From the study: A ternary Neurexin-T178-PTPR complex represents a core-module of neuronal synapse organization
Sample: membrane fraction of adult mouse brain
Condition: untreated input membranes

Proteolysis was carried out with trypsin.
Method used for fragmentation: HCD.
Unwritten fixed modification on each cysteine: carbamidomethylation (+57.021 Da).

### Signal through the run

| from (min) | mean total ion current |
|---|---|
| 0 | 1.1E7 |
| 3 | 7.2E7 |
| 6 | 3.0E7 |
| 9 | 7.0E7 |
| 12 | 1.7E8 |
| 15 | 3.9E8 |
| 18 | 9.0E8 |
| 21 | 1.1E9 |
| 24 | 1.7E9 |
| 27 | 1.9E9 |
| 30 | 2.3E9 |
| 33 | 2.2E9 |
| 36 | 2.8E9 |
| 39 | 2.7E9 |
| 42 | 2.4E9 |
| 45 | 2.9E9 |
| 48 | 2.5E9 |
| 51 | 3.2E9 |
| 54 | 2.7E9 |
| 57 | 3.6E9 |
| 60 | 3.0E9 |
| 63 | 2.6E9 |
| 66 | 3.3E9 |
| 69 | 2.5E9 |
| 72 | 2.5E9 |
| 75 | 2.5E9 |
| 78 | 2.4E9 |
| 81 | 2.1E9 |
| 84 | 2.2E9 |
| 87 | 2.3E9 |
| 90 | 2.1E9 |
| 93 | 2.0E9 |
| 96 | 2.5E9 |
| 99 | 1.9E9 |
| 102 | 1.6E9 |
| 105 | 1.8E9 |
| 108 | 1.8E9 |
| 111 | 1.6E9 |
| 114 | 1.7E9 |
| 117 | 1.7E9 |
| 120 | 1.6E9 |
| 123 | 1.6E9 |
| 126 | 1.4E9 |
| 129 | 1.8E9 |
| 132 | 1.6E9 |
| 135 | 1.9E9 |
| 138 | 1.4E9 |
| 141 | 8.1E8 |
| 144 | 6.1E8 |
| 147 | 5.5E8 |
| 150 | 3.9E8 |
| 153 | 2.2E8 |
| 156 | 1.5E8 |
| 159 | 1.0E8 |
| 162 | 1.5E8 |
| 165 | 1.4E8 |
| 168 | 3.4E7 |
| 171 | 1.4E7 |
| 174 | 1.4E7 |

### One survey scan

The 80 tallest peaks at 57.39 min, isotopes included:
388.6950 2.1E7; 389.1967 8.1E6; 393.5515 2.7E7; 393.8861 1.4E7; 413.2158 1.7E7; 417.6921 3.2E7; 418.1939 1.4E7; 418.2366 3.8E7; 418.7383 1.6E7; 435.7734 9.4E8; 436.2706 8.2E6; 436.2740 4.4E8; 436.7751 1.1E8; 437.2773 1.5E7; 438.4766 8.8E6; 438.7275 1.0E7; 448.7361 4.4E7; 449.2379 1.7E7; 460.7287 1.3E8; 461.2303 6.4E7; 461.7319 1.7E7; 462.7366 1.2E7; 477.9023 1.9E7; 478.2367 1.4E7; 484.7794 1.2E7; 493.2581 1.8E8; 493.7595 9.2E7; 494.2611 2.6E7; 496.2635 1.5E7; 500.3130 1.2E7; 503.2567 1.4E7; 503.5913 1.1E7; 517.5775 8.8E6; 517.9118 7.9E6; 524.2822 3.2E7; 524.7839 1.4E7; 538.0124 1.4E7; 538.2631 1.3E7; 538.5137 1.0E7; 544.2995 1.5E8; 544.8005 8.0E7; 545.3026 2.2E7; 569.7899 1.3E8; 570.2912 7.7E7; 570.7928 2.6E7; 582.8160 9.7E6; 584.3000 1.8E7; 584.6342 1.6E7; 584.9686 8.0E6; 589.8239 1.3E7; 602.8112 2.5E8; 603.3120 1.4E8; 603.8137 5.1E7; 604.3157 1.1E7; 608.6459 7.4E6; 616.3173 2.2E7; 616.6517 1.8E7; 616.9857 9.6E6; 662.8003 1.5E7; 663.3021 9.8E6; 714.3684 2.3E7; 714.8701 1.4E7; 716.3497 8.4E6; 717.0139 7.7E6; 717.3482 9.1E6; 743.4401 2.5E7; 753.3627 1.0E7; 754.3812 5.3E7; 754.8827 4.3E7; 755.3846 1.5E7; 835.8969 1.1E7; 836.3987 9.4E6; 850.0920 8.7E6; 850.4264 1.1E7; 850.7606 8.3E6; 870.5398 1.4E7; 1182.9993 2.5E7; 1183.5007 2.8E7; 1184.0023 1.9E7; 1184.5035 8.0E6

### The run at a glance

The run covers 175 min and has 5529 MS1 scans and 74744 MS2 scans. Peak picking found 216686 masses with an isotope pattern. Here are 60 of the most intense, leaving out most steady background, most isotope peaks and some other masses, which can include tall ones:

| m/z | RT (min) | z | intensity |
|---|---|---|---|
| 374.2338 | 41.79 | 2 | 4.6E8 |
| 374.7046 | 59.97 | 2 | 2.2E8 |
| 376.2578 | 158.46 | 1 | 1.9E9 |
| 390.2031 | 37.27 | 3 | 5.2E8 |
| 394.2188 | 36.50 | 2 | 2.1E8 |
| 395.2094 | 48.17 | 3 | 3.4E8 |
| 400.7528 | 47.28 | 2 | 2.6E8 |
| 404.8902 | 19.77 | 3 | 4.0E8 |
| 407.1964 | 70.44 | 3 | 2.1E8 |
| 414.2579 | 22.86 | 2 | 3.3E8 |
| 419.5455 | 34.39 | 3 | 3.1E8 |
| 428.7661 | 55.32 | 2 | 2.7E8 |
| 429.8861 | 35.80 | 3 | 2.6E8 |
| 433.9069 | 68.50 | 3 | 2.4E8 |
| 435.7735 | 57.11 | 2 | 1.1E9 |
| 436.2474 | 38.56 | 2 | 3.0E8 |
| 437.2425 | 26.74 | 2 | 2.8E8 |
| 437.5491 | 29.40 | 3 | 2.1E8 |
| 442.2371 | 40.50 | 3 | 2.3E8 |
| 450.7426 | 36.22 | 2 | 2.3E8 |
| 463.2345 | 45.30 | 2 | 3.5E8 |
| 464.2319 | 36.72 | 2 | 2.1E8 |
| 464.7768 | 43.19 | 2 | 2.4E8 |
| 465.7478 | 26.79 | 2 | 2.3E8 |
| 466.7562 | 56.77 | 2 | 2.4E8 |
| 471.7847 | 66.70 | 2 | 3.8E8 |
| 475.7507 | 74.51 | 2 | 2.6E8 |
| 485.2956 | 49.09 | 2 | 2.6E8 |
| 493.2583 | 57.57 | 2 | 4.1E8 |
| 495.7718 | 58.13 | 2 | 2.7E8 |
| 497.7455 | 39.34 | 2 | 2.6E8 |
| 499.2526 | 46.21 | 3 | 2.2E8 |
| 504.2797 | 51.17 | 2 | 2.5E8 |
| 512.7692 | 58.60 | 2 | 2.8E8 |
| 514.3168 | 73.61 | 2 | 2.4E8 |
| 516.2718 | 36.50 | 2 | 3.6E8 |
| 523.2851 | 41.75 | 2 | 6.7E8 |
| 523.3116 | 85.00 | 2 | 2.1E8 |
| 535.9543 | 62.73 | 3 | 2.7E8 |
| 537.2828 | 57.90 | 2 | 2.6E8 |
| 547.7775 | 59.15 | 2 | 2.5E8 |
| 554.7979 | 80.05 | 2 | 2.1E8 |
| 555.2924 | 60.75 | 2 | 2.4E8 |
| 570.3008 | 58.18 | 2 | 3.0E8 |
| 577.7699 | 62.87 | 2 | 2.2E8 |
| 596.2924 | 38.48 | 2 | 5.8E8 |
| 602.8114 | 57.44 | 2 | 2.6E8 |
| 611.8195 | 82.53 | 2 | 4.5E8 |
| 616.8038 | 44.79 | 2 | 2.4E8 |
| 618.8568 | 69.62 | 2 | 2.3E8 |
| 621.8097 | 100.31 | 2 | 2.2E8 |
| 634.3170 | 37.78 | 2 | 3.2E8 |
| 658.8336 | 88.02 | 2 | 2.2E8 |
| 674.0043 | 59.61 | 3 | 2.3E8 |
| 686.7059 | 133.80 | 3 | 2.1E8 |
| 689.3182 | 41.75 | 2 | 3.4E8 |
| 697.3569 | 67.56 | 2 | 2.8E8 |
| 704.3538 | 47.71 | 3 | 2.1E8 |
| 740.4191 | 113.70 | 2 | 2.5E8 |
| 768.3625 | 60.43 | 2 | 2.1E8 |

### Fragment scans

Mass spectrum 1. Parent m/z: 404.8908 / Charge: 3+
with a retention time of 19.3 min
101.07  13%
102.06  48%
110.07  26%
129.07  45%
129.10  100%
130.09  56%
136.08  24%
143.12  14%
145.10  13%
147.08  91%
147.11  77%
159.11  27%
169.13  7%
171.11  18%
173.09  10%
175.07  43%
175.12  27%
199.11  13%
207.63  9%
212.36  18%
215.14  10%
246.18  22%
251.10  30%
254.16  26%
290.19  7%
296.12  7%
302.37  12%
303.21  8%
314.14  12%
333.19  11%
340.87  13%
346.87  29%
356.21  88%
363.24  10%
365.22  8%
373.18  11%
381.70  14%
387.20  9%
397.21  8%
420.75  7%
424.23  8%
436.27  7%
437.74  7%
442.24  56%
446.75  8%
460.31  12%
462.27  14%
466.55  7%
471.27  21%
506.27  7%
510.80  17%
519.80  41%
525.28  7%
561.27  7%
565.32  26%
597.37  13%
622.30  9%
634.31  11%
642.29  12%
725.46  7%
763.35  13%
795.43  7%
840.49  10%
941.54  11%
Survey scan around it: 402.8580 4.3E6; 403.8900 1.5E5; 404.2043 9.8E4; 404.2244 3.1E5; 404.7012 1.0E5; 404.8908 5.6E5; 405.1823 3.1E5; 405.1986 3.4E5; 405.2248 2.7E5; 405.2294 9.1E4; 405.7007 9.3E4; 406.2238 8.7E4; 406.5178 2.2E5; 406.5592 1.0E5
Fragment matches:
147.11  y1
246.18  y2
460.31  y4
597.37  y5
363.24  y6++
840.49  y7
420.75  y7++
941.54  y8
471.27  y8++
519.80  y9++
346.87  y9+++
175.07  b2
129.10  y1-H2O
130.09  y1-NH3
290.19  y5-H2O++
462.27  y8-H2O++
510.80  y9-H2O++
147.08  a2
296.12  PTD-H2O internal
314.14  PTD internal
110.07  imm H
ID: SSPTDKHTLVK
Posterior probability: 0.99
From: Plasma membrane calcium-transporting ATPase 2 (Atp2b2, Q9R0K7) (or a close relative)

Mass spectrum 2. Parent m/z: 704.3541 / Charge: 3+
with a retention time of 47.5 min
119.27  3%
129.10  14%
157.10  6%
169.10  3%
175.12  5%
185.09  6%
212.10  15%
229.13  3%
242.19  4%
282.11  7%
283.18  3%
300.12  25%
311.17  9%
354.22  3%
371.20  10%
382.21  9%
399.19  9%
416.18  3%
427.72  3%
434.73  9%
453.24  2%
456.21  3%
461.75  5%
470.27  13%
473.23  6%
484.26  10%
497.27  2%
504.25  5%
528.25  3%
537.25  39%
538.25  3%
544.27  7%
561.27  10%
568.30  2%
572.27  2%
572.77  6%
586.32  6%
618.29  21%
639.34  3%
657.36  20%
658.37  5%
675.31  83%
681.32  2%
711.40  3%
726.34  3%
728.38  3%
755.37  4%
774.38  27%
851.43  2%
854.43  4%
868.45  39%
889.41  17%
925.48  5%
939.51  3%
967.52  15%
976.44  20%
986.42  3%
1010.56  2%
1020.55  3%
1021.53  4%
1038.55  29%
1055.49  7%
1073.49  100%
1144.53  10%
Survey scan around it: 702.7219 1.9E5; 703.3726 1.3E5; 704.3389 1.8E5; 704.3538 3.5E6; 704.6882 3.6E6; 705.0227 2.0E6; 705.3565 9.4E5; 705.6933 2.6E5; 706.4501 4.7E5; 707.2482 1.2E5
Fragment matches:
175.12  y1
504.25  y5
561.27  y6
618.29  y7
675.31  y8
774.38  y9
889.41  y10
976.44  y11
1073.49  y12
537.25  y12++
1144.53  y13
572.77  y13++
242.19  b2
586.32  b6
657.36  b7
868.45  b9
434.73  b9++
967.52  b10
484.26  b10++
1038.55  b11
568.30  b12++
1055.49  y12-H2O
528.25  y12-H2O++
497.27  b5-H2O
639.34  b7-H2O
851.43  b9-NH3
1020.55  b11-H2O
1021.53  b11-NH3
939.51  a10
1010.56  a11
129.10  VG-CO internal
157.10  VG internal
169.10  AP internal
185.09  PS internal
212.10  PN internal
282.11  PSD-H2O internal
300.12  PSD internal
311.17  PNV internal
382.21  APNV internal
399.19  PSDV internal
456.21  PSDVG internal
ID: IKTDGAAPNVAPSDVGGGGGTNR
Posterior probability: 0.99
From: Contactin-1 (Cntn1, P12960)

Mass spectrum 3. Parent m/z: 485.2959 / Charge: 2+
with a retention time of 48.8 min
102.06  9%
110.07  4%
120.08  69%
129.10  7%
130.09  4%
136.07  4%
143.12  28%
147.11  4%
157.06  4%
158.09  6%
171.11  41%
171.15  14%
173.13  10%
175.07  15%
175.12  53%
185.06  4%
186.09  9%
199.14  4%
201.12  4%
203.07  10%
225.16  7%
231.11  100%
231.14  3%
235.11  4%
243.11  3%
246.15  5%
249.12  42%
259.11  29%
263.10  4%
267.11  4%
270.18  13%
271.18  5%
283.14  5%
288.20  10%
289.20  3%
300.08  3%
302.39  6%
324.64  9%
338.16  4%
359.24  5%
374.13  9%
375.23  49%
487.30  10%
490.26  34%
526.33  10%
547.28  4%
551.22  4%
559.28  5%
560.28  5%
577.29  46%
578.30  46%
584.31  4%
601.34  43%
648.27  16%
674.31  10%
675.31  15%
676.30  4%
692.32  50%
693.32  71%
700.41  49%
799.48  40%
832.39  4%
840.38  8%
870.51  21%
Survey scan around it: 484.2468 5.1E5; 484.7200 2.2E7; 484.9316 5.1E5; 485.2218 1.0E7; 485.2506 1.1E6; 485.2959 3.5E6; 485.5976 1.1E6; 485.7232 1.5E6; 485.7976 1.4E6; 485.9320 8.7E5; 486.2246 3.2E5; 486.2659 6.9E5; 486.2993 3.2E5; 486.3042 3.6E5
Fragment matches:
175.12  y1
246.15  y2
359.24  y3
487.30  y4
601.34  y5
700.41  y6
799.48  y7
870.51  y8
171.11  b2
270.18  b3
158.09  y1-NH3
584.31  y5-NH3
143.12  a2
ID: VAVVNQIAR
Posterior probability: 0.99
From: Spectrin beta chain, non-erythrocytic 1 (Sptbn1, Q62261)

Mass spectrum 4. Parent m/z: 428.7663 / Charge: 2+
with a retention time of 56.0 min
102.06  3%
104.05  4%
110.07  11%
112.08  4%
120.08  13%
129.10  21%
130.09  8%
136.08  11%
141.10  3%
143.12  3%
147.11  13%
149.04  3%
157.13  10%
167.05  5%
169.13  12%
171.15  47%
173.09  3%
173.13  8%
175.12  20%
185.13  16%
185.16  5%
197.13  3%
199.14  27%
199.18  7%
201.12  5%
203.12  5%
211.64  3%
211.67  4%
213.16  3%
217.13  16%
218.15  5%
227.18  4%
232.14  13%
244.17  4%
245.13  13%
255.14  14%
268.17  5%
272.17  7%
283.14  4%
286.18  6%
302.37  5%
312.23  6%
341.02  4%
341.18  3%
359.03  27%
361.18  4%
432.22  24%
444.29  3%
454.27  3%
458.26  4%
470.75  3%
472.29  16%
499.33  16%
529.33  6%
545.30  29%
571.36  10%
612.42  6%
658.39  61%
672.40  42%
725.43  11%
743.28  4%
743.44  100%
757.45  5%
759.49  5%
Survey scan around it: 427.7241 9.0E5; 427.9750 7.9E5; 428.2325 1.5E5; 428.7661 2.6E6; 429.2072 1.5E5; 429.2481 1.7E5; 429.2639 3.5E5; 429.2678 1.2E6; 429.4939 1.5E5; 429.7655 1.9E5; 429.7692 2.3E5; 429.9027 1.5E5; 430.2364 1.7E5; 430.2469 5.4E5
Fragment matches:
175.12  y1
232.14  y2
361.18  y3
432.22  y4
545.30  y5
658.39  y6
757.45  y7
199.14  b2
312.23  b3
171.15  a2
102.06  imm E
ID: VVLLAEGR
Posterior probability: 0.98
From: S-adenosylhomocysteine hydrolase-like protein 1 (Ahcyl1, Q80SW1) (or a close relative)

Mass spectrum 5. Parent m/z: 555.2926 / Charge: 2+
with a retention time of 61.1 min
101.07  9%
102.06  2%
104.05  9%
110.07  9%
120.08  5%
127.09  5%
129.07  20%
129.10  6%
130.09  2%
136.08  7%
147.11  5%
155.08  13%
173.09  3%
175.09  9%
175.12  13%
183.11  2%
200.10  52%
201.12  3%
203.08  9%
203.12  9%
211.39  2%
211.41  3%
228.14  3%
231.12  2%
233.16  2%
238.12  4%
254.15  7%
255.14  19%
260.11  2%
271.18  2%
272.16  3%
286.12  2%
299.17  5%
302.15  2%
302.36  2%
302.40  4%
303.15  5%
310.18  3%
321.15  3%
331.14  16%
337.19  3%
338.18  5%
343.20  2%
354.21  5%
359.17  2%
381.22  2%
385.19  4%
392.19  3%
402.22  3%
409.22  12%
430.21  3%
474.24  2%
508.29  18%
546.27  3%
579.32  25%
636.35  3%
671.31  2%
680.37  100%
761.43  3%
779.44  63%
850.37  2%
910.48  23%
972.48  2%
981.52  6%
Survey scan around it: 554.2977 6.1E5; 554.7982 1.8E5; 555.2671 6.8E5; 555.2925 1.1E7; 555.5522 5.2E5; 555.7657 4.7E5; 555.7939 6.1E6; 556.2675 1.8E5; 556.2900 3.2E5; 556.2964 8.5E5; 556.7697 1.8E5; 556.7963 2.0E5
Fragment matches:
175.12  y1
338.18  y2
409.22  y3
508.29  y4
579.32  y5
680.37  y6
779.44  y7
910.48  y8
981.52  y9
129.07  b2
200.10  b3
331.14  b4
430.21  b5
321.15  y2-NH3
392.19  y3-NH3
761.43  y7-H2O
381.22  y7-H2O++
101.07  a2
303.15  a4
402.22  a5
155.08  TA-H2O internal
173.09  TA internal
175.09  AM-CO internal
183.11  VT-H2O internal
201.12  VT internal
203.08  AM internal
203.12  MV-CO internal
231.12  MV internal
254.15  VTA-H2O internal
272.16  VTA internal
302.15  AMV internal
343.20  TAVA internal
104.05  imm M
136.08  imm Y
ID: GAAMVTAVAYR
Posterior probability: 0.99
From: Hexokinase-1 (Hk1, P17710) (or a close relative)

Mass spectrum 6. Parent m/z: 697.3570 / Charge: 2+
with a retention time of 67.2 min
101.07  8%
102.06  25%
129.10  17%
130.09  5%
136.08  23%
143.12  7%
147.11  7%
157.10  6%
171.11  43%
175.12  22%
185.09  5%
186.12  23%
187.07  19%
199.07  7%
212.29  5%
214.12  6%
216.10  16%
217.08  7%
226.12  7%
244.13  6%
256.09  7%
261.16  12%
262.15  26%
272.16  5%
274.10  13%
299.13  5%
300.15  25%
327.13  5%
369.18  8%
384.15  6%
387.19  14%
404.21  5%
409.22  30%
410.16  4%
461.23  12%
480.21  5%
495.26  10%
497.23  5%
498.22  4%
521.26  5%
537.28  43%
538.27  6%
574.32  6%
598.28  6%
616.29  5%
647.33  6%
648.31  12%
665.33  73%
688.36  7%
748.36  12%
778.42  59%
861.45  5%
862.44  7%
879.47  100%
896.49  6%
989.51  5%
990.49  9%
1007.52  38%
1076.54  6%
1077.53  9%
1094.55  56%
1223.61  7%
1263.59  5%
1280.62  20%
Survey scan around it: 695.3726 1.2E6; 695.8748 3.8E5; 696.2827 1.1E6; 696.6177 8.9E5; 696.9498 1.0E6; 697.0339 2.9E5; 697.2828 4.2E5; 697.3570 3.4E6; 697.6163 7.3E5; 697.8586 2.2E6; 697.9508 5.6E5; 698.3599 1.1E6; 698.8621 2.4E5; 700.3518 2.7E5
Fragment matches:
175.12  y1
262.15  y2
409.22  y3
537.28  y4
665.33  y5
778.42  y6
879.47  y7
1007.52  y8
1094.55  y9
1280.62  y11
171.11  b2
300.15  b3
387.19  b4
616.29  b6
647.33  y5-H2O
648.31  y5-NH3
861.45  y7-H2O
862.44  y7-NH3
989.51  y8-H2O
990.49  y8-NH3
495.26  y8-H2O++
1076.54  y9-H2O
1077.53  y9-NH3
1263.59  y11-NH3
369.18  b4-H2O
497.23  b5-H2O
498.22  b5-NH3
598.28  b6-H2O
143.12  a2
272.16  a3
688.36  parent-H2O++
187.07  GE internal
199.07  ES-H2O internal
216.10  SQ internal
217.08  ES internal
256.09  GES-H2O internal
274.10  GES internal
101.07  imm Q
102.06  imm E
538.27  y4 M+1
ID: LGESQTLQQFSR
Posterior probability: 0.99
From: Spectrin alpha chain, non-erythrocytic 1 (Sptan1, P16546)

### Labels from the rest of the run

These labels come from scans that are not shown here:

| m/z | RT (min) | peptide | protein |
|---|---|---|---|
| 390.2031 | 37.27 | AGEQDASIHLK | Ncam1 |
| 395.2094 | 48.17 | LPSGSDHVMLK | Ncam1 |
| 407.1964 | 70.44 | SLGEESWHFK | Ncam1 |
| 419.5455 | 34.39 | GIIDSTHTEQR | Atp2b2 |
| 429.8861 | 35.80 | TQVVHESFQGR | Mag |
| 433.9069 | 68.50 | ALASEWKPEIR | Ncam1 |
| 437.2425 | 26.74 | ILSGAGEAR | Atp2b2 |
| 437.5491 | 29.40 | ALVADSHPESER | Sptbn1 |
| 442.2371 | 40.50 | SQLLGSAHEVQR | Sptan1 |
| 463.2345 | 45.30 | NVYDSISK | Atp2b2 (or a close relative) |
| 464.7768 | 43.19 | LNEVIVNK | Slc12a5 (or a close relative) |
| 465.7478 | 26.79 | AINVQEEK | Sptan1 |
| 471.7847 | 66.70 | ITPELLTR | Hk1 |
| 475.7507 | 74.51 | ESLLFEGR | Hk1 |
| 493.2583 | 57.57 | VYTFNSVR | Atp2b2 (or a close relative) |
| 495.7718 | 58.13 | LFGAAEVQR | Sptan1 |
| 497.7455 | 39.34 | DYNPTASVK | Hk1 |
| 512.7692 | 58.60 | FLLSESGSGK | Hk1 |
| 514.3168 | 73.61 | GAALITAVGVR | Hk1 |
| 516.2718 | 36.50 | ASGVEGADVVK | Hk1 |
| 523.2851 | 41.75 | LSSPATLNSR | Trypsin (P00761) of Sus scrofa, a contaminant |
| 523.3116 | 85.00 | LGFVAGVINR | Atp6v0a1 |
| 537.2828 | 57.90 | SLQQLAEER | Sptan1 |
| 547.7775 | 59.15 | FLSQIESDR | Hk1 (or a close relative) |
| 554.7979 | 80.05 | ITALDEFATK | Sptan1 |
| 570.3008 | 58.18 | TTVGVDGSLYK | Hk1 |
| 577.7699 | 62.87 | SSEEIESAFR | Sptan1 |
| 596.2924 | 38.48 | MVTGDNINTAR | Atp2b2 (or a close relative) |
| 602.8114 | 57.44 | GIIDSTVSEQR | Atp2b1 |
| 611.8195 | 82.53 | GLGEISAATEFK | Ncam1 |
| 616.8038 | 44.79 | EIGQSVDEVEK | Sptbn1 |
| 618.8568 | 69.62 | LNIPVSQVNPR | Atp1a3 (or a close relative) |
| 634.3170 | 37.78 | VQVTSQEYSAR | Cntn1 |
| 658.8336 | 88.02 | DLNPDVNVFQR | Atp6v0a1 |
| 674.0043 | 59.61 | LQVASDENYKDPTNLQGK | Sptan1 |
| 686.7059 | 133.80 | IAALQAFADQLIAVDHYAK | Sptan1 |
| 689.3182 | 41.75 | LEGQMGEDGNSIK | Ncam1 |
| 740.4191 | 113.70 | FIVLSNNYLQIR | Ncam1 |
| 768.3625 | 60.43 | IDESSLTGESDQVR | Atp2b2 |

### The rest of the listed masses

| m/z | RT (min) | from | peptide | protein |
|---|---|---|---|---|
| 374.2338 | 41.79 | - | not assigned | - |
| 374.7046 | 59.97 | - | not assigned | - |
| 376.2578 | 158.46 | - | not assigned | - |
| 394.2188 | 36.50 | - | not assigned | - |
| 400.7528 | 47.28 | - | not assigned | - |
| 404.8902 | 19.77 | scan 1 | SSPTDKHTLVK | Atp2b2 (or a close relative) |
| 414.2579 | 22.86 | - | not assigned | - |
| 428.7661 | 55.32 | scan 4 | VVLLAEGR | Ahcyl1 (or a close relative) |
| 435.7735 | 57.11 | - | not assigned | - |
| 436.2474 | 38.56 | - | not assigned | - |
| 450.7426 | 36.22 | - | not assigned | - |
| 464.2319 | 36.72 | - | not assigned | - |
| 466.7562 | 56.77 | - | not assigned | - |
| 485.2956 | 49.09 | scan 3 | VAVVNQIAR | Sptbn1 |
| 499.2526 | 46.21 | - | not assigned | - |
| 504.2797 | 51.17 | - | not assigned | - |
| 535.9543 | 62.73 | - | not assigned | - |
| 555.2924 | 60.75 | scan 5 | GAAMVTAVAYR | Hk1 (or a close relative) |
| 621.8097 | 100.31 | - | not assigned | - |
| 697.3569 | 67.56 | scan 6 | LGESQTLQQFSR | Sptan1 |
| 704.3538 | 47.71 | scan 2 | IKTDGAAPNVAPSDVGGGGGTNR | Cntn1 |

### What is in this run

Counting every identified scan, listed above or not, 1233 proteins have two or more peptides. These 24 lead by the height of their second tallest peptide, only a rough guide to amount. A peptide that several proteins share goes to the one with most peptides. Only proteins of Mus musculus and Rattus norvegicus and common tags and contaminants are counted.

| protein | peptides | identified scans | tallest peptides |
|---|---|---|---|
| Trypsin (P00761, Sus scrofa), a common contaminant | 14 | 67 | 1.5E9 6.7E8 4.6E8 |
| Neural cell adhesion molecule 1 (Ncam1, P13595) | 73 | 340 | 5.2E8 4.5E8 3.4E8 |
| Plasma membrane calcium-transporting ATPase 2 (Atp2b2, Q9R0K7) | 105 | 363 | 5.8E8 4.1E8 4.0E8 |
| Hexokinase-1 (Hk1, P17710) | 75 | 265 | 3.8E8 3.6E8 3.0E8 |
| Spectrin alpha chain, non-erythrocytic 1 (Sptan1, P16546) | 288 | 759 | 2.8E8 2.7E8 2.6E8 |
| Spectrin beta chain, non-erythrocytic 1 (Sptbn1, Q62261) | 236 | 624 | 2.6E8 2.4E8 2.1E8 |
| Contactin-1 (Cntn1, P12960) | 82 | 217 | 3.2E8 2.1E8 1.9E8 |
| Plasma membrane calcium-transporting ATPase 1 (Atp2b1, G5E829) | 64 | 150 | 2.6E8 2.1E8 1.9E8 |
| V-type proton ATPase 116 kDa subunit a 1 (Atp6v0a1, Q9Z1G4) | 50 | 142 | 2.2E8 2.1E8 1.7E8 |
| Sodium/potassium-transporting ATPase subunit alpha-3 (Atp1a3, Q6PIC6) | 67 | 165 | 2.3E8 2.0E8 1.8E8 |
| Solute carrier family 12 member 5 (Slc12a5, Q91V14) | 57 | 152 | 2.4E8 1.9E8 1.7E8 |
| Neurofilament medium polypeptide (Nefm, P08553) | 76 | 189 | 2.1E8 1.8E8 1.7E8 |
| Ubiquitin-ribosomal protein eS31 fusion protein (Rps27a, P62983) (or a close relative) | 10 | 29 | 1.8E8 1.8E8 4.6E7 |
| Neurofascin (Nfasc, Q810U3) | 57 | 124 | 1.5E8 1.4E8 1.2E8 |
| Myelin-associated glycoprotein (Mag, P20917) | 28 | 79 | 2.6E8 1.4E8 1.1E8 |
| Sarcoplasmic/endoplasmic reticulum calcium ATPase 2 (Atp2a2, O55143) | 72 | 163 | 1.4E8 1.3E8 1.3E8 |
| Electrogenic sodium bicarbonate cotransporter 1 (Slc4a4, O88343) | 62 | 143 | 1.3E8 1.2E8 1.2E8 |
| Clathrin heavy chain 1 (Cltc, Q68FD5) | 127 | 291 | 1.2E8 1.1E8 1.1E8 |
| Excitatory amino acid transporter 2 (Slc1a2, P43006) | 24 | 67 | 1.8E8 1.1E8 6.7E7 |
| Ankyrin-2 (Ank2, Q8C8R3) | 203 | 377 | 1.1E8 1.0E8 1.0E8 |
| Plasma membrane calcium-transporting ATPase 4 (Atp2b4, Q6Q477) | 41 | 92 | 1.3E8 9.7E7 7.7E7 |
| Syntaxin-1B (Stx1b, P61264) | 22 | 36 | 1.6E8 9.1E7 9.0E7 |
| AP-2 complex subunit alpha-1 (Ap2a1, P17426) | 70 | 127 | 8.9E7 8.8E7 8.7E7 |
| Sodium/calcium exchanger 2 (Slc8a2, Q8K596) | 36 | 78 | 1.1E8 8.8E7 6.8E7 |

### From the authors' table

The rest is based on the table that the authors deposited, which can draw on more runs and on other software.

# Protein content of membrane fractions from adult mouse brain (rows 1–393 of 3939)

Membrane fractions enriched in plasma membrane were prepared from adult mouse brains. In this study, such fractions were solubilized with a mild detergent and used as the starting material for affinity purifications of synaptic adhesion complexes, including neurexins, LAR-type receptor tyrosine phosphatases and the tetraspanins TMEM178A and TMEM178B.

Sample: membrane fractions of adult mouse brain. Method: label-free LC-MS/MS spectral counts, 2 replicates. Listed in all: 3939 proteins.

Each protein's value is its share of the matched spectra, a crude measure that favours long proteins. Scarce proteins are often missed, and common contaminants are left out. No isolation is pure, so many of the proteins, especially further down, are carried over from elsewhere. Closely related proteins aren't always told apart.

* Atp1a3, Sodium/potassium-transporting ATPase subunit alpha-3: 1.5%
* Atp5f1a, ATP synthase F(1) complex subunit alpha, mitochondrial: 0.91%
* Atp1a2, Sodium/potassium-transporting ATPase subunit alpha-2: 0.86%
* Sptan1, Spectrin alpha chain, non-erythrocytic 1: 0.81%
* Atp5f1b, ATP synthase F(1) complex catalytic subunit beta, mitochondrial: 0.79%
* Sptbn1, Spectrin beta chain, non-erythrocytic 1: 0.72%
* Tuba1b, Tubulin alpha-1B chain: 0.54%
* Slc25a4, ADP/ATP translocase 1: 0.52%
* Dync1h1, Cytoplasmic dynein 1 heavy chain 1: 0.5%
* Plec, Plectin: 0.49%
* TUBB, Tubulin beta chain: 0.47%
* Ank2, Ankyrin-2: 0.47%
* Atp2b2, Plasma membrane calcium-transporting ATPase 2: 0.45%
* Hk1, Hexokinase-1: 0.44%
* Slc1a2, Excitatory amino acid transporter 2: 0.43%
* Cnp, 2',3'-cyclic-nucleotide 3'-phosphodiesterase: 0.4%
* Ncam1, Neural cell adhesion molecule 1: 0.36%
* Stxbp1, Syntaxin-binding protein 1: 0.36%
* Bsn, Protein bassoon: 0.35%
* Atp1a1, Sodium/potassium-transporting ATPase subunit alpha-1: 0.33%
* Cltc, Clathrin heavy chain 1: 0.33%
* Itpr1, Inositol 1,4,5-trisphosphate-gated calcium channel ITPR1: 0.31%
* Macf1, Microtubule-actin cross-linking factor 1, isoforms 1/2/3/4: 0.3%
* ACTB, Actin, cytoplasmic 1: 0.29%
* Myo5a, Unconventional myosin-Va: 0.27%
* Ap2b1, AP-2 complex subunit beta: 0.26%
* Atp2a2, Sarcoplasmic/endoplasmic reticulum calcium ATPase 2: 0.26%
* Pclo, Protein piccolo: 0.25%
* Map1b, Microtubule-associated protein 1B: 0.25%
* Epb41l3, Band 4.1-like protein 3: 0.24%
* Syn1, Synapsin-1: 0.24%
* Map1a, Microtubule-associated protein 1A: 0.24%
* Ryr2, Ryanodine receptor 2: 0.23%
* Ap2a1, AP-2 complex subunit alpha-1: 0.23%
* Myh10, Myosin-10: 0.23%
* Nsf, Vesicle-fusing ATPase: 0.23%
* Cntn1, Contactin-1: 0.23%
* Gapdh, Glyceraldehyde-3-phosphate dehydrogenase: 0.23%
* Syngap1, Ras/Rap GTPase-activating protein SynGAP: 0.23%
* SYT1, Synaptotagmin-1: 0.22%
* Slc25a5, ADP/ATP translocase 2: 0.22%
* Immt, MICOS complex subunit Mic60: 0.21%
* Dst, Dystonin: 0.21%
* Ogdh, 2-oxoglutarate dehydrogenase complex component E1: 0.21%
* Hspd1, 60 kDa heat shock protein, mitochondrial: 0.2%
* Aldoa, Fructose-bisphosphate aldolase A: 0.2%
* Ndufs1, NADH-ubiquinone oxidoreductase 75 kDa subunit, mitochondrial: 0.2%
* Slc25a12, Electrogenic aspartate/glutamate antiporter SLC25A12, mitochondrial: 0.2%
* Map2, Microtubule-associated protein 2: 0.2%
* Glud1, Glutamate dehydrogenase 1, mitochondrial: 0.19%
* Ctnna2, Catenin alpha-2: 0.19%
* Slc12a5, Solute carrier family 12 member 5: 0.19%
* Map6, Microtubule-associated protein 6: 0.19%
* Atp6v1a, V-type proton ATPase catalytic subunit A: 0.18%
* Hspa8, Heat shock cognate 71 kDa protein: 0.18%
* Nefm, Neurofilament medium polypeptide: 0.18%
* PLP1, Myelin proteolipid protein: 0.18%
* Aco2, Aconitate hydratase, mitochondrial: 0.18%
* Srcin1, SRC kinase signaling inhibitor 1: 0.18%
* Lrp1, Prolow-density lipoprotein receptor-related protein 1: 0.18%
* Pi4ka, Phosphatidylinositol 4-kinase alpha: 0.17%
* Gnao1, Guanine nucleotide-binding protein G(o) subunit alpha: 0.17%
* Gnb1, Guanine nucleotide-binding protein G(I)/G(S)/G(T) subunit beta-1: 0.17%
* Rtn4, Reticulon-4: 0.17%
* Ckmt1, Creatine kinase U-type, mitochondrial: 0.17%
* Snap25, Synaptosomal-associated protein 25: 0.16%
* Gria2, Glutamate receptor 2: 0.16%
* Slc4a4, Electrogenic sodium bicarbonate cotransporter 1: 0.16%
* Dpysl2, Dihydropyrimidinase-related protein 2: 0.16%
* Fasn, Fatty acid synthase: 0.16%
* Gpd2, Glycerol-3-phosphate dehydrogenase, mitochondrial: 0.16%
* Sv2a, Synaptic vesicle glycoprotein 2A: 0.16%
* Sdha, Succinate dehydrogenase [ubiquinone] flavoprotein subunit, mitochondrial: 0.16%
* Slc1a3, Excitatory amino acid transporter 1: 0.16%
* Stx1b, Syntaxin-1B: 0.16%
* Nfasc, Neurofascin: 0.15%
* Dmxl2, DmX-like protein 2: 0.15%
* Atp2b1, Plasma membrane calcium-transporting ATPase 1: 0.15%
* Syn2, Synapsin-2: 0.15%
* Atp1b1, Sodium/potassium-transporting ATPase subunit beta-1: 0.15%
* Opa1, Dynamin-like GTPase OPA1, mitochondrial: 0.15%
* Nefh, Neurofilament heavy polypeptide: 0.15%
* Slc25a3, Solute carrier family 25 member 3: 0.14%
* Dlg2, Disks large homolog 2: 0.14%
* Nefl, Neurofilament light polypeptide: 0.14%
* Ina, Alpha-internexin: 0.14%
* Uqcrc1, Cytochrome b-c1 complex subunit 1, mitochondrial: 0.14%
* Ank1, Ankyrin-1: 0.14%
* Pde2a, cGMP-dependent 3',5'-cyclic phosphodiesterase: 0.14%
* Ctnnd2, Catenin delta-2: 0.14%
* AHCYL1, S-adenosylhomocysteine hydrolase-like protein 1: 0.14%
* Got2, Aspartate aminotransferase, mitochondrial: 0.13%
* Dpp6, A-type potassium channel modulatory protein DPP6: 0.13%
* Dlg4, Disks large homolog 4: 0.13%
* Gprin1, G protein-regulated inducer of neurite outgrowth 1: 0.13%
* Atp6v1b2, V-type proton ATPase subunit B, brain isoform: 0.13%
* Mdh2, Malate dehydrogenase, mitochondrial: 0.13%
* Pkm, Pyruvate kinase PKM: 0.13%
* Gnai2, Guanine nucleotide-binding protein G(i) subunit alpha-2: 0.13%
* Tomm70, Mitochondrial import receptor subunit TOM70: 0.13%
* Nckap1, Nck-associated protein 1: 0.13%
* Gpr158, Metabotropic glycine receptor: 0.13%
* Glg1, Golgi apparatus protein 1: 0.13%
* Cntnap1, Contactin-associated protein 1: 0.13%
* Scn2a, Sodium channel protein type 2 subunit alpha: 0.12%
* Mag, Myelin-associated glycoprotein: 0.12%
* Plxna4, Plexin-A4: 0.12%
* Ckap5, Cytoskeleton-associated protein 5: 0.12%
* Ckb, Creatine kinase B-type: 0.12%
* Ptprd, Receptor-type tyrosine-protein phosphatase delta: 0.12%
* Myh14, Myosin-14: 0.12%
* Hsp90b1, Endoplasmin: 0.12%
* Vdac2, Non-selective voltage-gated ion channel VDAC2: 0.12%
* Myo18a, Unconventional myosin-XVIIIa: 0.12%
* Ctnnb1, Catenin beta-1: 0.12%
* Lrpprc, Leucine-rich PPR motif-containing protein, mitochondrial: 0.12%
* Epb41l2, Band 4.1-like protein 2: 0.12%
* Ap2a2, AP-2 complex subunit alpha-2: 0.12%
* Slc8a2, Sodium/calcium exchanger 2: 0.12%
* Erc2, ERC protein 2: 0.12%
* Nf1, Neurofibromin: 0.12%
* Abat, 4-aminobutyrate aminotransferase, mitochondrial: 0.12%
* Rtn3, Reticulon-3: 0.12%
* Plcb1, 1-phosphatidylinositol 4,5-bisphosphate phosphodiesterase beta-1: 0.12%
* Cs, Citrate synthase, mitochondrial: 0.12%
* Eef1a1, Elongation factor 1-alpha 1: 0.12%
* Hspa5, Endoplasmic reticulum chaperone BiP: 0.12%
* Synj1, Synaptojanin-1: 0.12%
* Acsl6, Long-chain-fatty-acid--CoA ligase 6: 0.12%
* Myh9, Myosin-9: 0.12%
* Syne1, Nesprin-1: 0.12%
* Cit, Citron Rho-interacting kinase: 0.11%
* Aak1, AP2-associated protein kinase 1: 0.11%
* Myo1d, Unconventional myosin-Id: 0.11%
* Gls, Glutaminase kidney isoform, mitochondrial: 0.11%
* Pc, Pyruvate carboxylase, mitochondrial: 0.11%
* Ap2m1, AP-2 complex subunit mu: 0.11%
* Pygb, Glycogen phosphorylase, brain form: 0.11%
* Uqcrc2, Cytochrome b-c1 complex subunit 2, mitochondrial: 0.11%
* Pfkm, ATP-dependent 6-phosphofructokinase, muscle type: 0.11%
* Nptn, Neuroplastin: 0.11%
* Nrxn1, Neurexin-1: 0.11%
* Septin11, Septin-11: 0.11%
* Spta1, Spectrin alpha chain, erythrocytic 1: 0.11%
* Hyou1, Hypoxia up-regulated protein 1: 0.11%
* Atp8a1, Phospholipid-transporting ATPase IA: 0.11%
* Myo6, Unconventional myosin-VI: 0.11%
* Lrrc7, Leucine-rich repeat-containing protein 7: 0.1%
* Sbf1, Myotubularin-related protein 5: 0.1%
* Uba1, Ubiquitin-like modifier-activating enzyme 1: 0.1%
* Plxna1, Plexin-A1: 0.1%
* Trio, Triple functional domain protein: 0.1%
* Atp5pb, ATP synthase peripheral stalk subunit b, mitochondrial: 0.1%
* Atp6v0a1, V-type proton ATPase 116 kDa subunit a 1: 0.1%
* Ganab, Neutral alpha-glucosidase AB: 0.1%
* Tubb2a, Tubulin beta-2A chain: 0.1%
* Stx1a, Syntaxin-1A: 0.1%
* Shank3, SH3 and multiple ankyrin repeat domains protein 3: 0.1%
* Nomo1, BOS complex subunit NOMO1: 0.1%
* Canx, Calnexin: 0.1%
* Nrxn3, Neurexin-3: 0.1%
* Ktn1, Kinectin: 0.1%
* Septin7, Septin-7: 0.1%
* Hspa9, Stress-70 protein, mitochondrial: 0.1%
* Pdha1, Pyruvate dehydrogenase E1 component subunit alpha, somatic form, mitochondrial: 0.1%
* Hsp90aa1, Heat shock protein HSP 90-alpha: 0.1%
* Ndufs2, NADH dehydrogenase [ubiquinone] iron-sulfur protein 2, mitochondrial: 0.099%
* Ncam2, Neural cell adhesion molecule 2: 0.097%
* Map4, Microtubule-associated protein 4: 0.097%
* Dctn1, Dynactin subunit 1: 0.097%
* Atp2b4, Plasma membrane calcium-transporting ATPase 4: 0.096%
* Ndufv1, NADH dehydrogenase [ubiquinone] flavoprotein 1, mitochondrial: 0.096%
* Add1, Alpha-adducin: 0.095%
* Baiap2, BAR/IMD domain-containing adapter protein 2: 0.095%
* Clasp2, CLIP-associating protein 2: 0.094%
* Dlat, Dihydrolipoyllysine-residue acetyltransferase component of pyruvate dehydrogenase complex, mitochondrial: 0.094%
* Slc3a2, Amino acid transporter heavy chain SLC3A2: 0.094%
* Sv2b, Synaptic vesicle glycoprotein 2B: 0.094%
* Tln2, Talin-2: 0.094%
* Atp5f1c, ATP synthase F(1) complex subunit gamma, mitochondrial: 0.093%
* Slc4a10, Sodium-driven chloride bicarbonate exchanger: 0.093%
* Pdia3, Protein disulfide-isomerase A3: 0.093%
* Plxnb1, Plexin-B1: 0.092%
* Sirt2, NAD-dependent protein deacetylase sirtuin-2: 0.091%
* Gabbr1, Gamma-aminobutyric acid type B receptor subunit 1: 0.091%
* Shank1, SH3 and multiple ankyrin repeat domains protein 1: 0.091%
* Camk2b, Calcium/calmodulin-dependent protein kinase type II subunit beta: 0.091%
* Grin2b, Glutamate receptor ionotropic, NMDA 2B: 0.09%
* Snap91, Clathrin coat assembly protein AP180: 0.09%
* Mapt, Microtubule-associated protein tau: 0.09%
* Dld, Dihydrolipoyl dehydrogenase, mitochondrial: 0.089%
* Cntnap2, Contactin-associated protein-like 2: 0.089%
* Pkp4, Plakophilin-4: 0.089%
* Nnt, NAD(P) transhydrogenase, mitochondrial: 0.089%
* Cacna2d1, Voltage-dependent calcium channel subunit alpha-2/delta-1: 0.088%
* Calr, Calreticulin: 0.088%
* Uggt1, UDP-glucose:glycoprotein glucosyltransferase 1: 0.088%
* Cand1, Cullin-associated NEDD8-dissociated protein 1: 0.088%
* Rapgef4, Rap guanine nucleotide exchange factor 4: 0.088%
* Tenm4, Teneurin-4: 0.087%
* Ptprs, Receptor-type tyrosine-protein phosphatase S: 0.087%
* Vcp, Transitional endoplasmic reticulum ATPase: 0.086%
* Prkar2b, cAMP-dependent protein kinase type II-beta regulatory subunit: 0.086%
* Gdi1, Rab GDP dissociation inhibitor alpha: 0.086%
* Eef2, Elongation factor 2: 0.086%
* Vps13a, Intermembrane lipid transfer protein VPS13A: 0.086%
* Actn1, Alpha-actinin-1: 0.086%
* Sacs, Sacsin: 0.085%
* Nrcam, Neuronal cell adhesion molecule: 0.085%
* Camk2a, Calcium/calmodulin-dependent protein kinase type II subunit alpha: 0.084%
* Rock2, Rho-associated protein kinase 2: 0.084%
* Glul, Glutamine synthetase: 0.084%
* Atp6v1h, V-type proton ATPase subunit H: 0.084%
* Septin5, Septin-5: 0.084%
* Iqsec2, IQ motif and SEC7 domain-containing protein 2: 0.083%
* Iars2, Isoleucine--tRNA ligase, mitochondrial: 0.083%
* Gnb2, Guanine nucleotide-binding protein G(I)/G(S)/G(T) subunit beta-2: 0.083%
* Cyfip2, Cytoplasmic FMR1-interacting protein 2: 0.082%
* Slc12a2, Solute carrier family 12 member 2: 0.081%
* Stxbp5, Syntaxin-binding protein 5: 0.081%
* Vdac3, Non-selective voltage-gated ion channel VDAC3: 0.081%
* Dock9, Dedicator of cytokinesis protein 9: 0.081%
* Cacna1a, Voltage-dependent P/Q-type calcium channel subunit alpha-1A: 0.081%
* Icam5, Intercellular adhesion molecule 5: 0.081%
* Snd1, Staphylococcal nuclease domain-containing protein 1: 0.08%
* Rims1, Regulating synaptic membrane exocytosis protein 1: 0.08%
* Gria3, Glutamate receptor 3: 0.08%
* Pfkp, ATP-dependent 6-phosphofructokinase, platelet type: 0.08%
* Aldh5a1, Succinate-semialdehyde dehydrogenase, mitochondrial: 0.079%
* Cacna1e, Voltage-dependent R-type calcium channel subunit alpha-1E: 0.079%
* Stxbp5l, Syntaxin-binding protein 5-like: 0.079%
* Adcy9, Adenylate cyclase type 9: 0.079%
* Ppp2r1a, Serine/threonine-protein phosphatase 2A 65 kDa regulatory subunit A alpha isoform: 0.079%
* Idh3a, Isocitrate dehydrogenase [NAD] subunit alpha, mitochondrial: 0.078%
* Bltp1, Bridge-like lipid transfer protein family member 1: 0.078%
* Hspa12a, Heat shock 70 kDa protein 12A: 0.078%
* Lsamp, Limbic system-associated membrane protein: 0.078%
* Grm3, Metabotropic glutamate receptor 3: 0.078%
* Rtn1, Reticulon-1: 0.078%
* Hadha, Trifunctional enzyme subunit alpha, mitochondrial: 0.078%
* Farp1, FERM, ARHGEF and pleckstrin domain-containing protein 1: 0.078%
* TUBB3, Tubulin beta-3 chain: 0.077%
* Itsn1, Intersectin-1: 0.077%
* Cyfip1, Cytoplasmic FMR1-interacting protein 1: 0.077%
* Caskin1, Caskin-1: 0.077%
* Oxct1, Succinyl-CoA:3-ketoacid coenzyme A transferase 1, mitochondrial: 0.077%
* L1cam, Neural cell adhesion molecule L1: 0.077%
* Eno1, Alpha-enolase: 0.076%
* Rrbp1, Ribosome-binding protein 1: 0.076%
* Shank2, SH3 and multiple ankyrin repeat domains protein 2: 0.076%
* Cntn2, Contactin-2: 0.076%
* Samm50, Sorting and assembly machinery component 50 homolog: 0.075%
* Cdc42bpb, Serine/threonine-protein kinase MRCK beta: 0.075%
* Wdr7, WD repeat-containing protein 7: 0.075%
* Acsbg1, Long-chain-fatty-acid--CoA ligase ACSBG1: 0.075%
* Hsd17b4, Peroxisomal multifunctional enzyme type 2: 0.074%
* Hspa4, Heat shock 70 kDa protein 4: 0.073%
* Acly, ATP-citrate synthase: 0.073%
* Dlg1, Disks large homolog 1: 0.073%
* Lonp1, Lon protease homolog, mitochondrial: 0.073%
* Sucla2, Succinate--CoA ligase [ADP-forming] subunit beta, mitochondrial: 0.073%
* Gap43, Neuromodulin: 0.072%
* Bin1, Myc box-dependent-interacting protein 1: 0.072%
* Septin4, Septin-4: 0.072%
* Slc8a1, Sodium/calcium exchanger 1: 0.072%
* Dlst, Dihydrolipoyllysine-residue succinyltransferase component of 2-oxoglutarate dehydrogenase complex, mitochondrial: 0.072%
* Cask, Peripheral plasma membrane protein CASK: 0.072%
* Epha4, Ephrin type-A receptor 4: 0.072%
* Cadps, Calcium-dependent secretion activator 1: 0.071%
* Hcn2, Potassium/sodium hyperpolarization-activated cyclic nucleotide-gated channel 2: 0.071%
* Pdhb, Pyruvate dehydrogenase E1 component subunit beta, mitochondrial: 0.07%
* Daam1, Disheveled-associated activator of morphogenesis 1: 0.07%
* P4hb, Protein disulfide-isomerase: 0.07%
* Adam23, Disintegrin and metalloproteinase domain-containing protein 23: 0.07%
* Vamp2, Vesicle-associated membrane protein 2: 0.069%
* Gja1, Gap junction alpha-1 protein: 0.069%
* Afg3l2, Mitochondrial inner membrane m-AAA protease component AFG3L2: 0.069%
* Dnm3, Dynamin-3: 0.069%
* Nbea, Neurobeachin: 0.069%
* Sirpa, Tyrosine-protein phosphatase non-receptor type substrate 1: 0.069%
* Atp1b2, Sodium/potassium-transporting ATPase subunit beta-2: 0.068%
* RAB3A, Ras-related protein Rab-3A: 0.068%
* Slc6a11, Sodium- and chloride-dependent GABA transporter 3: 0.068%
* Letm1, Mitochondrial proton/calcium exchanger protein: 0.068%
* KIF2A, Kinesin-like protein KIF2A: 0.068%
* Plxnb2, Plexin-B2: 0.068%
* Adam22, Disintegrin and metalloproteinase domain-containing protein 22: 0.067%
* Emc1, ER membrane protein complex subunit 1: 0.067%
* Arhgef2, Rho guanine nucleotide exchange factor 2: 0.067%
* Cadm3, Cell adhesion molecule 3: 0.067%
* Ap1b1, AP-1 complex subunit beta-1: 0.067%
* Eea1, Early endosome antigen 1: 0.067%
* Sipa1l1, Signal-induced proliferation-associated 1-like protein 1: 0.067%
* Usp9x, Ubiquitin carboxyl-terminal hydrolase 9X: 0.066%
* Cadm2, Cell adhesion molecule 2: 0.066%
* Igsf8, Immunoglobulin superfamily member 8: 0.066%
* Skt, Sickle tail protein: 0.066%
* Adgrl3, Adhesion G protein-coupled receptor L3: 0.066%
* Unc13a, Protein unc-13 homolog A: 0.066%
* Cyc1, Cytochrome c1, heme protein, mitochondrial: 0.066%
* Itgav, Integrin alpha-V: 0.066%
* Atp5po, ATP synthase peripheral stalk subunit OSCP, mitochondrial: 0.066%
* Anks1b, Ankyrin repeat and sterile alpha motif domain-containing protein 1B: 0.066%
* Tufm, Elongation factor Tu, mitochondrial: 0.066%
* Acat1, Acetyl-CoA acetyltransferase, mitochondrial: 0.065%
* Mpp2, MAGUK p55 subfamily member 2: 0.065%
* Gabbr2, Gamma-aminobutyric acid type B receptor subunit 2: 0.064%
* Atl1, Atlastin-1: 0.064%
* Tjp2, Tight junction protein 2: 0.064%
* Synpo, Synaptopodin: 0.064%
* Ndufa10, NADH dehydrogenase [ubiquinone] 1 alpha subcomplex subunit 10, mitochondrial: 0.064%
* Sorl1, Sortilin-related receptor: 0.064%
* Dlg3, Disks large homolog 3: 0.064%
* Camkv, CaM kinase-like vesicle-associated protein: 0.063%
* Ctnnd1, Catenin delta-1: 0.063%
* Septin8, Septin-8: 0.063%
* Slc4a1, Band 3 anion transport protein: 0.063%
* Napb, Beta-soluble NSF attachment protein: 0.063%
* Atp9a, Probable phospholipid-transporting ATPase IIA: 0.063%
* Por, NADPH--cytochrome P450 reductase: 0.062%
* Slc25a22, Mitochondrial glutamate carrier 1: 0.062%
* Ppfia3, Liprin-alpha-3: 0.062%
* Flot1, Flotillin-1: 0.062%
* Usp5, Ubiquitin carboxyl-terminal hydrolase 5: 0.062%
* Pde10a, cAMP and cAMP-inhibited cGMP 3',5'-cyclic phosphodiesterase 10A: 0.062%
* Adcy5, Adenylate cyclase type 5: 0.062%
* Iqsec1, IQ motif and SEC7 domain-containing protein 1: 0.062%
* Dip2b, Disco-interacting protein 2 homolog B: 0.062%
* Ubr4, E3 ubiquitin-protein ligase UBR4: 0.062%
* Mfn2, Mitofusin-2: 0.061%
* Grin1, Glutamate receptor ionotropic, NMDA 1: 0.061%
* Psd3, PH and SEC7 domain-containing protein 3: 0.061%
* Ntm, Neurotrimin: 0.061%
* Mthfd1l, Monofunctional C1-tetrahydrofolate synthase, mitochondrial: 0.061%
* Eprs1, Bifunctional glutamate/proline--tRNA ligase: 0.061%
* Mink1, Misshapen-like kinase 1: 0.061%
* Nlgn2, Neuroligin-2: 0.061%
* Sfxn3, Sideroflexin-3: 0.061%
* Cacna2d2, Voltage-dependent calcium channel subunit alpha-2/delta-2: 0.061%
* Ndufa9, NADH dehydrogenase [ubiquinone] 1 alpha subcomplex subunit 9, mitochondrial: 0.061%
* Ptpra, Receptor-type tyrosine-protein phosphatase alpha: 0.061%
* Alcam, CD166 antigen: 0.061%
* Dock4, Dedicator of cytokinesis protein 4: 0.061%
* Tjp1, Tight junction protein 1: 0.061%
* Tfrc, Transferrin receptor protein 1: 0.06%
* Palm, Paralemmin-1: 0.06%
* Tnr, Tenascin-R: 0.06%
* Alb, Albumin: 0.06%
* Hsp90ab1, Heat shock protein HSP 90-beta: 0.06%
* Pacsin1, Protein kinase C and casein kinase substrate in neurons protein 1: 0.06%
* Septin6, Septin-6: 0.06%
* Slc17a6, Vesicular glutamate transporter 2: 0.06%
* Pygm, Glycogen phosphorylase, muscle form: 0.059%
* Dagla, Diacylglycerol lipase-alpha: 0.059%
* Grin2a, Glutamate receptor ionotropic, NMDA 2A: 0.059%
* Ckap4, Cytoskeleton-associated protein 4: 0.059%
* Dpp10, Inactive dipeptidyl peptidase 10: 0.059%
* Sorbs2, Sorbin and SH3 domain-containing protein 2: 0.059%
* Mtor, Serine/threonine-protein kinase mTOR: 0.059%
* GRIA4, Glutamate receptor 4: 0.059%
* Lgi1, Leucine-rich glioma-inactivated protein 1: 0.058%
* Uqcrfs1, Cytochrome b-c1 complex subunit Rieske, mitochondrial: 0.058%
* Rpl4, Large ribosomal subunit protein uL4: 0.058%
* Mtco2, Cytochrome c oxidase subunit 2: 0.058%
* Akap5, A-kinase anchor protein 5: 0.058%
* Dnm1l, Dynamin-1-like protein: 0.058%
* Clip2, CAP-Gly domain-containing linker protein 2: 0.058%
* Dclk1, Serine/threonine-protein kinase DCLK1: 0.058%
* Grid2, Glutamate receptor ionotropic, delta-2: 0.058%
* Gk, Glycerol kinase: 0.058%
* Gpm6a, Neuronal membrane glycoprotein M6-a: 0.057%
* Plxnc1, Plexin-C1: 0.057%
* Grm2, Metabotropic glutamate receptor 2: 0.057%
* Slc25a11, Mitochondrial 2-oxoglutarate/malate carrier protein: 0.057%
* Mtch2, Mitochondrial carrier homolog 2: 0.057%
* Cacna2d3, Voltage-dependent calcium channel subunit alpha-2/delta-3: 0.057%
* Hspa4l, Heat shock 70 kDa protein 4L: 0.057%
* Gna13, Guanine nucleotide-binding protein subunit alpha-13: 0.056%
* Tln1, Talin-1: 0.056%
* Npepps, Puromycin-sensitive aminopeptidase: 0.056%
* Anxa6, Annexin A6: 0.056%
* Kcnma1, Calcium-activated potassium channel subunit alpha-1: 0.056%
* Ttc7b, Tetratricopeptide repeat protein 7B: 0.056%
* Chl1, Neural cell adhesion molecule L1-like protein: 0.055%
* Tkt, Transketolase: 0.055%
* Atp6v1c1, V-type proton ATPase subunit C 1: 0.055%
* Kalrn, Kalirin: 0.055%
* Grm5, Metabotropic glutamate receptor 5: 0.055%
* Dock1, Dedicator of cytokinesis protein 1: 0.055%
* Cadm4, Cell adhesion molecule 4: 0.055%
* Aldh1l1, Cytosolic 10-formyltetrahydrofolate dehydrogenase: 0.055%
* Rasa3, Ras GTPase-activating protein 3: 0.055%
* Tenm1, Teneurin-1: 0.055%

Sodium/potassium ATPase subunits top the list: the neuronal alpha-3 and the mainly astrocytic alpha-2. They are joined by spectrins, ankyrin-2 and the presynaptic scaffolds bassoon and piccolo. The astrocytic glutamate transporter Slc1a2 and the myelin enzyme CNP are also near the top, so glial and myelin membranes contribute alongside neurons, and abundant mitochondrial proteins show that the fraction is not pure plasma membrane.